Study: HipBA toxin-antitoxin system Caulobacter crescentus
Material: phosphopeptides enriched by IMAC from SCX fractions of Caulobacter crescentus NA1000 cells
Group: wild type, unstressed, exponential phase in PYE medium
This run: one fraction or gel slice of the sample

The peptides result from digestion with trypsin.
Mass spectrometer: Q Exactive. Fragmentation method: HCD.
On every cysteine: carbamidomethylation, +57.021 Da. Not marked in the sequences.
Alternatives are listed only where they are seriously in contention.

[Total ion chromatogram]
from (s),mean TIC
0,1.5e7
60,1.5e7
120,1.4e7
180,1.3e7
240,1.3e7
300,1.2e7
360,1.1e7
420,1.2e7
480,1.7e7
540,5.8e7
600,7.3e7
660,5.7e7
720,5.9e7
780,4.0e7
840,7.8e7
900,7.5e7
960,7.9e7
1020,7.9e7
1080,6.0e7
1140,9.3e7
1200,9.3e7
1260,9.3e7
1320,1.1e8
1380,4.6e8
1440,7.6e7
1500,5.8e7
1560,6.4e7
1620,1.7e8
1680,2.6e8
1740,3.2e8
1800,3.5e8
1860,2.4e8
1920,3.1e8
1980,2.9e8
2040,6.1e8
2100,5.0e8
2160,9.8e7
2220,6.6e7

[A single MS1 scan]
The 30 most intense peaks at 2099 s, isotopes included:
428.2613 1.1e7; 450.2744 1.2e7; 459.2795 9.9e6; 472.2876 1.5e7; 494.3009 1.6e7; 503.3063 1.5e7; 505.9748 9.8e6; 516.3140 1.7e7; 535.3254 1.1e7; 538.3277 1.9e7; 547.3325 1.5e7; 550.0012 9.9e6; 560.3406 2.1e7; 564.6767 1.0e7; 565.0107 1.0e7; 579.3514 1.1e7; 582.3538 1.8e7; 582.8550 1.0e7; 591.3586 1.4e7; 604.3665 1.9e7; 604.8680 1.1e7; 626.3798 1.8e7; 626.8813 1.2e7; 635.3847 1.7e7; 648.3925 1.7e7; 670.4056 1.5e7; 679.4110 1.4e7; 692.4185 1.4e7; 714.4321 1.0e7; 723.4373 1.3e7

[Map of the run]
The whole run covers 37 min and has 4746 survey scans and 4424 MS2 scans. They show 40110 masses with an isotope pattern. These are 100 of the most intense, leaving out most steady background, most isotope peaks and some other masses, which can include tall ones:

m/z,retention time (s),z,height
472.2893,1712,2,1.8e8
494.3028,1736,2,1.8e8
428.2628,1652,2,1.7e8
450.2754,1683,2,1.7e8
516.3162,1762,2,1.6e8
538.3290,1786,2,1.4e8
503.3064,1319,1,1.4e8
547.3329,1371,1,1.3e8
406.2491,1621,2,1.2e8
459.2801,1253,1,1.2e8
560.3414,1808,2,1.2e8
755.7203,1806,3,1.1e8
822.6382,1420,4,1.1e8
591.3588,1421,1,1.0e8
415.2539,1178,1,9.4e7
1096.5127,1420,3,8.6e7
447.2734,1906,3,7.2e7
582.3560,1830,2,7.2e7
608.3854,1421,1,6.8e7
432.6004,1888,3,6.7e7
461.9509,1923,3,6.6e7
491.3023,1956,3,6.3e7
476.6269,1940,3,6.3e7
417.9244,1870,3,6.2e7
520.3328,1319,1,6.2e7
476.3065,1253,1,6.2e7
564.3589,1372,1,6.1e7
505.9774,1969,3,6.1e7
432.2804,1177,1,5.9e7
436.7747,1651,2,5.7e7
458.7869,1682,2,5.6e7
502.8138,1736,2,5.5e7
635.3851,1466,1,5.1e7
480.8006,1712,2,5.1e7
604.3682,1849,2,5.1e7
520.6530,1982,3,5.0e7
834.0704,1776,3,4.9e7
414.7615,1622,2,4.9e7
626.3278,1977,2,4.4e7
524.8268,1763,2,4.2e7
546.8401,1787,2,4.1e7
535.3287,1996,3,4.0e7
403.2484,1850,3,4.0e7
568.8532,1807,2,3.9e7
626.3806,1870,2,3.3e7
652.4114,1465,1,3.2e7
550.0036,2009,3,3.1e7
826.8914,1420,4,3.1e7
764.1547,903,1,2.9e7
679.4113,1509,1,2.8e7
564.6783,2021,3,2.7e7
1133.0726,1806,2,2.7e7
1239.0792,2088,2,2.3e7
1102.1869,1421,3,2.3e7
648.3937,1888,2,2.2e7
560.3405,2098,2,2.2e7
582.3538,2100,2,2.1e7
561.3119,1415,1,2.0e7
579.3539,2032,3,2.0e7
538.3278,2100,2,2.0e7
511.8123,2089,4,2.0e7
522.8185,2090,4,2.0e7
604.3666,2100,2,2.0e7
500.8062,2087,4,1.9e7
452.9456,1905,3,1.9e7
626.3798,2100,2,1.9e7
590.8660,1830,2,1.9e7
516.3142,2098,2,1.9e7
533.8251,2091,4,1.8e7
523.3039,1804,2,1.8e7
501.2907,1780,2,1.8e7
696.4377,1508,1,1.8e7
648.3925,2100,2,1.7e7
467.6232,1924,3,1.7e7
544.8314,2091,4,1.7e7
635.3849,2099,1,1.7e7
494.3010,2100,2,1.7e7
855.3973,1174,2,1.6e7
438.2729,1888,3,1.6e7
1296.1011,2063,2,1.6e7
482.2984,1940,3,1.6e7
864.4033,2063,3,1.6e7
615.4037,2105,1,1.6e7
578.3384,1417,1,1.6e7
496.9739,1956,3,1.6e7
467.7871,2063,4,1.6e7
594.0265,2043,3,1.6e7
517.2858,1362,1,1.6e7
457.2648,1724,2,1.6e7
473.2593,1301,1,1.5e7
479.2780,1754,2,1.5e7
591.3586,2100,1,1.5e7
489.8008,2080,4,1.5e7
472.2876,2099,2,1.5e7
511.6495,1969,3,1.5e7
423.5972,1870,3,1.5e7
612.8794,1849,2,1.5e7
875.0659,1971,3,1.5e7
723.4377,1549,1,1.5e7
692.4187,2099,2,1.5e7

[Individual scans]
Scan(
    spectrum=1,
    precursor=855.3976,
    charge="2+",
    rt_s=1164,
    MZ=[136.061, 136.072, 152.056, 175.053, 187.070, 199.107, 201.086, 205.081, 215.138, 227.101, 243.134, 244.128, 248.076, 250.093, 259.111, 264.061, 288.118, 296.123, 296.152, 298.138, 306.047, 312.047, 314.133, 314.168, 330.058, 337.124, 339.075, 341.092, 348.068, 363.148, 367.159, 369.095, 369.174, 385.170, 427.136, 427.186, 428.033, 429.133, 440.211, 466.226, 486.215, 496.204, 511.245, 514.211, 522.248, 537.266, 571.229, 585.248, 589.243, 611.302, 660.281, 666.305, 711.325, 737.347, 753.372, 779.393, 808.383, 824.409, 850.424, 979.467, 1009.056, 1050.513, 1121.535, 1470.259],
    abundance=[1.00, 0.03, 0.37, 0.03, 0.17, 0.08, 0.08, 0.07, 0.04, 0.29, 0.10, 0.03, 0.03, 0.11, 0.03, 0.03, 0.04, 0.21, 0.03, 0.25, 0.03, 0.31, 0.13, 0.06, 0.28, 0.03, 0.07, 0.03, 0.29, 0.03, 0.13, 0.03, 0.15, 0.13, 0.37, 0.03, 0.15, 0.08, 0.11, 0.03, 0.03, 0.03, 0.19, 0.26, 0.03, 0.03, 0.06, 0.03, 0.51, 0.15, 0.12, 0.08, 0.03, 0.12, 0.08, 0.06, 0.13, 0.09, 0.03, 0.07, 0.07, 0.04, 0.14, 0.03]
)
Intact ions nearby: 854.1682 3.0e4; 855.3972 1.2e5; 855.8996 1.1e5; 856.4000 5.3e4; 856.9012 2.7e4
Match: ELAPEAPAAEAAPESAEG
ID confidence: 0.99
From: Small ribosomal subunit protein uS2 (rpsB, B8GWS3)
Explained peaks:
187.070 y2-H2O+
205.081 y2+
215.138 a2+
243.134 b2+
288.118 int ESA
296.123 int PES-H2O
298.138 int APE
314.133 int PES
314.168 b3+
363.148 y4+
369.174 int APEA
385.170 int APES
440.211 int PAAEA
466.226 int PEAPA
511.245 int PAAEAA
514.211 int PESAE
522.248 b5-H2O+
537.266 int PEAPAA
571.229 y6-H2O+
589.243 y6+
611.302 b6+
660.281 y7+
779.393 b8+
850.424 b9+
979.467 b10+
1050.513 b11+
1121.535 b12+

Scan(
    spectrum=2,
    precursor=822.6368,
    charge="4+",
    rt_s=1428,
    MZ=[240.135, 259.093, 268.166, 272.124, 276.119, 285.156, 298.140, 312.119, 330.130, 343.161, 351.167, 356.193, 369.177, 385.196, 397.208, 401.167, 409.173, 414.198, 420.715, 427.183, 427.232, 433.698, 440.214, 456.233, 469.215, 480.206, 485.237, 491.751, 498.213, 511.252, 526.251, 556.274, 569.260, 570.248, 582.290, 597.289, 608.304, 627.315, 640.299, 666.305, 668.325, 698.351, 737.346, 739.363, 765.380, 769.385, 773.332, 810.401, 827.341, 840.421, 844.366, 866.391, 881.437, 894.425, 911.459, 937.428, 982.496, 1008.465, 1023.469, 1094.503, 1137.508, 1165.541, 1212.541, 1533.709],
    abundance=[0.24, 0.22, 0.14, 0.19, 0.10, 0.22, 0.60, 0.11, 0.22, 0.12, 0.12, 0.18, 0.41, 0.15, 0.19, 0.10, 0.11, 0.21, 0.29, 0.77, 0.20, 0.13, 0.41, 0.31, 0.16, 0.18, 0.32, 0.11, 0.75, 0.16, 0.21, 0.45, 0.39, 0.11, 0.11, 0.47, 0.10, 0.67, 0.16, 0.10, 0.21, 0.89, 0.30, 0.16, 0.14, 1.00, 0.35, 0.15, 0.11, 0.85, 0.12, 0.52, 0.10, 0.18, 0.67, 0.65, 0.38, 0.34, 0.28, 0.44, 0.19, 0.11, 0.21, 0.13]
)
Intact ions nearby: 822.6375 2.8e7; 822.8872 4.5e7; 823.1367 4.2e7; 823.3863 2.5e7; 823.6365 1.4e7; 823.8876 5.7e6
Match: AAAAEAAAAAAAAPAVEEAPAEEAPAAEAPAEEAAEG
ID confidence: 0.90
From: Small ribosomal subunit protein bS16 (rpsP, B8GVS9)
Explained peaks:
240.135 int AAP
268.166 int PAV
272.124 int AAE
276.119 y3+
285.156 b4+
298.140 int EAP
312.119 int EEA-H2O
330.130 int EEA
343.161 int AAAE
369.177 int EAPA
397.208 int PAVE
401.167 int AEEA
414.198 b5+
427.183 int EEAP
440.214 int PAAEA
485.237 b6+
526.251 int PAVEE
556.274 b7+
569.260 int PAEEAA
597.289 int PAVEEA
627.315 b8+
698.351 b9+
769.385 b10+
773.332 y8+
840.421 b11+
844.366 y9+
911.459 b12+
982.496 b13+
1212.541 y13+

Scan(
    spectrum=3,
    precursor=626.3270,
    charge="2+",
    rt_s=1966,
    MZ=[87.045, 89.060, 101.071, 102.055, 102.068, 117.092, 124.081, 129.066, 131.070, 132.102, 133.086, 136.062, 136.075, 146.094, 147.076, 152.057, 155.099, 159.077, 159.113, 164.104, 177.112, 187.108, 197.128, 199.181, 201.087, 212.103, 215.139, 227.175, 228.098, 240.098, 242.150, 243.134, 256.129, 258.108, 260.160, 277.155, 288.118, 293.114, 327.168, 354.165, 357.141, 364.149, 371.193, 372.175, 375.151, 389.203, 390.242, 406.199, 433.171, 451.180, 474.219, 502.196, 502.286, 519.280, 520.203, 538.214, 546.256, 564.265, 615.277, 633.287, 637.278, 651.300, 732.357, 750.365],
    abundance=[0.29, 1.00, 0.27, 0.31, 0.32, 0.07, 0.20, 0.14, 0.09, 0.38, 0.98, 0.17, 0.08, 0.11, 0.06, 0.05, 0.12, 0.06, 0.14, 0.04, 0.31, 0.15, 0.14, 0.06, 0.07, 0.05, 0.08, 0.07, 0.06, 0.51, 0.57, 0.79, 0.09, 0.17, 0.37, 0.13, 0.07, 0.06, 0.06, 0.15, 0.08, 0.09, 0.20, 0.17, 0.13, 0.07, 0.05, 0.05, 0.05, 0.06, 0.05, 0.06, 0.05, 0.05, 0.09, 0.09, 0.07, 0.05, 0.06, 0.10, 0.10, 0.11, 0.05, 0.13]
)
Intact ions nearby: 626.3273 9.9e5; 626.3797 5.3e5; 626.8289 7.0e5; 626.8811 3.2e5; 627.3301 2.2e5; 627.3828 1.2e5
Match: VSSAEYLLEQL
ID confidence: 0.99
From: Glutathione-dependent peroxiredoxin (CCNA_03505, A0A0H3CD91)
Explained peaks:
101.071 imm Q
102.055 imm E
132.102 y1+
136.075 imm Y
159.113 a2+
187.108 b2+
242.150 y2-H2O+
243.134 y2-NH3+
256.129 b3-H2O+
260.160 y2+
288.118 int SAE
327.168 b4-H2O+
364.149 int AEY
371.193 y3-H2O+
372.175 y3-NH3+
375.151 int SSAE
389.203 y3+
406.199 int EYL
451.180 int SAEY
474.219 b5+
502.286 y4+
519.280 int EYLL
637.278 b6+
732.357 b7-H2O+
750.365 b7+

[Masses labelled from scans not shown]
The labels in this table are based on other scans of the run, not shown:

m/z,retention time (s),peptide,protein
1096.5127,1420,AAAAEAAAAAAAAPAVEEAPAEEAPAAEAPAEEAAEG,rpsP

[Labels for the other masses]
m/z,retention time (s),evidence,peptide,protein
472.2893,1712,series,"likely a PEG-type polymer or detergent, one of a series with steps of C2H4O",-
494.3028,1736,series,"likely a PEG-type polymer or detergent, one of a series with steps of C2H4O",-
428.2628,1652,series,"likely a PEG-type polymer or detergent, one of a series with steps of C2H4O",-
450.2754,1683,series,"likely a PEG-type polymer or detergent, one of a series with steps of C2H4O",-
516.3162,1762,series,"likely a PEG-type polymer or detergent, one of a series with steps of C2H4O",-
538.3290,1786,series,"likely a PEG-type polymer or detergent, one of a series with steps of C2H4O",-
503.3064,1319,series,"likely a PEG-type polymer or detergent, one of a series with steps of C2H4O",-
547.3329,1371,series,"likely a PEG-type polymer or detergent, one of a series with steps of C2H4O",-
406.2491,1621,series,"likely a PEG-type polymer or detergent, one of a series with steps of C2H4O",-
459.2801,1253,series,"likely a PEG-type polymer or detergent, one of a series with steps of C2H4O",-
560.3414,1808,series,"likely a PEG-type polymer or detergent, one of a series with steps of C2H4O",-
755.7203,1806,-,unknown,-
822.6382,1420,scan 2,AAAAEAAAAAAAAPAVEEAPAEEAPAAEAPAEEAAEG,rpsP
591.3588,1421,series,"likely a PEG-type polymer or detergent, one of a series with steps of C2H4O",-
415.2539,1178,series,"likely a PEG-type polymer or detergent, one of a series with steps of C2H4O",-
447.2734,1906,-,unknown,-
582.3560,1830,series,"likely a PEG-type polymer or detergent, one of a series with steps of C2H4O",-
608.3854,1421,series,"likely a PEG-type polymer or detergent, one of a series with steps of C2H4O",-
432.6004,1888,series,"likely a PEG-type polymer or detergent, one of a series with steps of C2H4O",-
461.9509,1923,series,"likely a PEG-type polymer or detergent, one of a series with steps of C2H4O",-
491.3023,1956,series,"likely a PEG-type polymer or detergent, one of a series with steps of C2H4O",-
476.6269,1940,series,"likely a PEG-type polymer or detergent, one of a series with steps of C2H4O",-
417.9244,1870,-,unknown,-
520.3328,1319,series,"likely a PEG-type polymer or detergent, one of a series with steps of C2H4O",-
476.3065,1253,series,"likely a PEG-type polymer or detergent, one of a series with steps of C2H4O",-
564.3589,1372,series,"likely a PEG-type polymer or detergent, one of a series with steps of C2H4O",-
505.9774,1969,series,"likely a PEG-type polymer or detergent, one of a series with steps of C2H4O",-
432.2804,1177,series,"likely a PEG-type polymer or detergent, one of a series with steps of C2H4O",-
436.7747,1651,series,"likely a PEG-type polymer or detergent, one of a series with steps of C2H4O",-
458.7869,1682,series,"likely a PEG-type polymer or detergent, one of a series with steps of C2H4O",-
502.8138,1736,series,"likely a PEG-type polymer or detergent, one of a series with steps of C2H4O",-
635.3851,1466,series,"likely a PEG-type polymer or detergent, one of a series with steps of C2H4O",-
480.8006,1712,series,"likely a PEG-type polymer or detergent, one of a series with steps of C2H4O",-
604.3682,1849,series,"likely a PEG-type polymer or detergent, one of a series with steps of C2H4O",-
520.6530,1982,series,"likely a PEG-type polymer or detergent, one of a series with steps of C2H4O",-
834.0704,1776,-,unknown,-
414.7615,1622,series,"likely a PEG-type polymer or detergent, one of a series with steps of C2H4O",-
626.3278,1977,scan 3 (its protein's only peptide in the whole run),VSSAEYLLEQL,Glutathione-dependent peroxiredoxin (A0A0H3CD91) (rests on one peptide)
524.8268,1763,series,"likely a PEG-type polymer or detergent, one of a series with steps of C2H4O",-
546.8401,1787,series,"likely a PEG-type polymer or detergent, one of a series with steps of C2H4O",-
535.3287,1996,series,"likely a PEG-type polymer or detergent, one of a series with steps of C2H4O",-
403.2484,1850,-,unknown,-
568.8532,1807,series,"likely a PEG-type polymer or detergent, one of a series with steps of C2H4O",-
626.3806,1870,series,"likely a PEG-type polymer or detergent, one of a series with steps of C2H4O",-
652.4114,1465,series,"likely a PEG-type polymer or detergent, one of a series with steps of C2H4O",-
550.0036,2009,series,"likely a PEG-type polymer or detergent, one of a series with steps of C2H4O",-
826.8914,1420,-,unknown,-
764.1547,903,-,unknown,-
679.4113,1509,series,"likely a PEG-type polymer or detergent, one of a series with steps of C2H4O",-
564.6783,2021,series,"likely a PEG-type polymer or detergent, one of a series with steps of C2H4O",-
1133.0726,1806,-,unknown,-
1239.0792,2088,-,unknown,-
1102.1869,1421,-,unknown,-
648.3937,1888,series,"likely a PEG-type polymer or detergent, one of a series with steps of C2H4O",-
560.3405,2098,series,"likely a PEG-type polymer or detergent, one of a series with steps of C2H4O",-
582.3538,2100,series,"likely a PEG-type polymer or detergent, one of a series with steps of C2H4O",-
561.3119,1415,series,"likely a PEG-type polymer or detergent, one of a series with steps of C2H4O",-
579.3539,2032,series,"likely a PEG-type polymer or detergent, one of a series with steps of C2H4O",-
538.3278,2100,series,"likely a PEG-type polymer or detergent, one of a series with steps of C2H4O",-
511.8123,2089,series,"likely a PEG-type polymer or detergent, one of a series with steps of C2H4O",-
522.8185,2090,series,"likely a PEG-type polymer or detergent, one of a series with steps of C2H4O",-
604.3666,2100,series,"likely a PEG-type polymer or detergent, one of a series with steps of C2H4O",-
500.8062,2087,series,"likely a PEG-type polymer or detergent, one of a series with steps of C2H4O",-
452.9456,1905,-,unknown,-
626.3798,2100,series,"likely a PEG-type polymer or detergent, one of a series with steps of C2H4O",-
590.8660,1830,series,"likely a PEG-type polymer or detergent, one of a series with steps of C2H4O",-
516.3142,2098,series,"likely a PEG-type polymer or detergent, one of a series with steps of C2H4O",-
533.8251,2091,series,"likely a PEG-type polymer or detergent, one of a series with steps of C2H4O",-
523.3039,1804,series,"likely a PEG-type polymer or detergent, one of a series with steps of C2H4O",-
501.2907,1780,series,"likely a PEG-type polymer or detergent, one of a series with steps of C2H4O",-
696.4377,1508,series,"likely a PEG-type polymer or detergent, one of a series with steps of C2H4O",-
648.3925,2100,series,"likely a PEG-type polymer or detergent, one of a series with steps of C2H4O",-
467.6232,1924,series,"likely a PEG-type polymer or detergent, one of a series with steps of C2H4O",-
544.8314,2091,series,"likely a PEG-type polymer or detergent, one of a series with steps of C2H4O",-
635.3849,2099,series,"likely a PEG-type polymer or detergent, one of a series with steps of C2H4O",-
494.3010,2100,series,"likely a PEG-type polymer or detergent, one of a series with steps of C2H4O",-
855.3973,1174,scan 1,ELAPEAPAAEAAPESAEG,rpsB
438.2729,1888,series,"likely a PEG-type polymer or detergent, one of a series with steps of C2H4O",-
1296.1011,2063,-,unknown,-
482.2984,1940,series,"likely a PEG-type polymer or detergent, one of a series with steps of C2H4O",-
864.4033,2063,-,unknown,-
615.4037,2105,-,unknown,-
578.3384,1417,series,"likely a PEG-type polymer or detergent, one of a series with steps of C2H4O",-
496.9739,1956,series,"likely a PEG-type polymer or detergent, one of a series with steps of C2H4O",-
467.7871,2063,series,"likely a PEG-type polymer or detergent, one of a series with steps of C2H4O",-
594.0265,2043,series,"likely a PEG-type polymer or detergent, one of a series with steps of C2H4O",-
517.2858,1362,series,"likely a PEG-type polymer or detergent, one of a series with steps of C2H4O",-
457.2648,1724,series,"likely a PEG-type polymer or detergent, one of a series with steps of C2H4O",-
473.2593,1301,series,"likely a PEG-type polymer or detergent, one of a series with steps of C2H4O",-
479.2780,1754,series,"likely a PEG-type polymer or detergent, one of a series with steps of C2H4O",-
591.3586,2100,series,"likely a PEG-type polymer or detergent, one of a series with steps of C2H4O",-
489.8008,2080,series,"likely a PEG-type polymer or detergent, one of a series with steps of C2H4O",-
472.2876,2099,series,"likely a PEG-type polymer or detergent, one of a series with steps of C2H4O",-
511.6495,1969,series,"likely a PEG-type polymer or detergent, one of a series with steps of C2H4O",-
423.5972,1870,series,"likely a PEG-type polymer or detergent, one of a series with steps of C2H4O",-
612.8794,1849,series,"likely a PEG-type polymer or detergent, one of a series with steps of C2H4O",-
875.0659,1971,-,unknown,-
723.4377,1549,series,"likely a PEG-type polymer or detergent, one of a series with steps of C2H4O",-
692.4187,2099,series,"likely a PEG-type polymer or detergent, one of a series with steps of C2H4O",-

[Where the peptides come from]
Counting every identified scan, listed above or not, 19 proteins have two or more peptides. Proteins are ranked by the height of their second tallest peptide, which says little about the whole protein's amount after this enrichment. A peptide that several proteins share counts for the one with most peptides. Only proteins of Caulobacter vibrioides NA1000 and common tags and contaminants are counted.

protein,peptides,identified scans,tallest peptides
"Albumin (ALB, P02769, Bos taurus), a common contaminant",11,15,2.6e6 1.6e6 1.5e6
"Glutaredoxin (CCNA_02591, A0A0H3CA63)",2,2,3.4e6 1.3e6
"Protein-export protein SecB (secB, B8GW20)",3,4,1.7e6 9.1e5 0
"Cell division protein FtsZ (ftsZ, B8H080)",5,9,2.2e6 6.7e5 6.3e5
"Elongation factor Ts (tsf, B8GWS2)",3,5,2.1e6 6.1e5 4.7e5
"Conserved hypothetical membrane protein (CCNA_00605, A0A0H3C669)",2,2,4.3e5 4.0e5
"Small ribosomal subunit protein bS16 (rpsP, B8GVS9)",16,30,1.1e8 3.0e5 2.3e5
"Large ribosomal subunit protein bL12 (rplL, B8GZW2)",2,2,9.4e5 2.8e5
"Small ribosomal subunit protein uS2 (rpsB, B8GWS3)",2,3,1.6e7 2.2e5
"Elongation factor Tu (tufA, Q99QM0)",3,4,6.5e5 2.1e5 1.8e5
"Small ribosomal subunit protein uS9 (rpsI, B8H554)",6,13,1.3e7 1.8e5 1.3e5
"30S ribosomal protein S1 (CCNA_03702, A0A0H3CCW5)",2,3,4.7e5 1.3e5
"Superoxide dismutase (CCNA_03672, A0A0H3CDZ7)",2,2,5.8e6 1.3e5
"Chaperonin GroEL (groEL, B8H163)",5,5,2.4e5 1.0e5 1.0e5
"Large ribosomal subunit protein uL3 (rplC, Q9A8V3)",2,2,6.0e5 9.9e4
"Co-chaperonin GroES (groES, B8H164)",2,2,1.3e5 9.5e4
"Vitamin B12 receptor (CCNA_01826, A0A0H3C7I0)",2,2,1.0e5 8.1e4
"Trypsin (P00761, Sus scrofa), a common contaminant",2,2,1.2e5 4.2e4
"Serine hydroxymethyltransferase (glyA, Q9A8J6)",2,2,5.5e4 3.4e4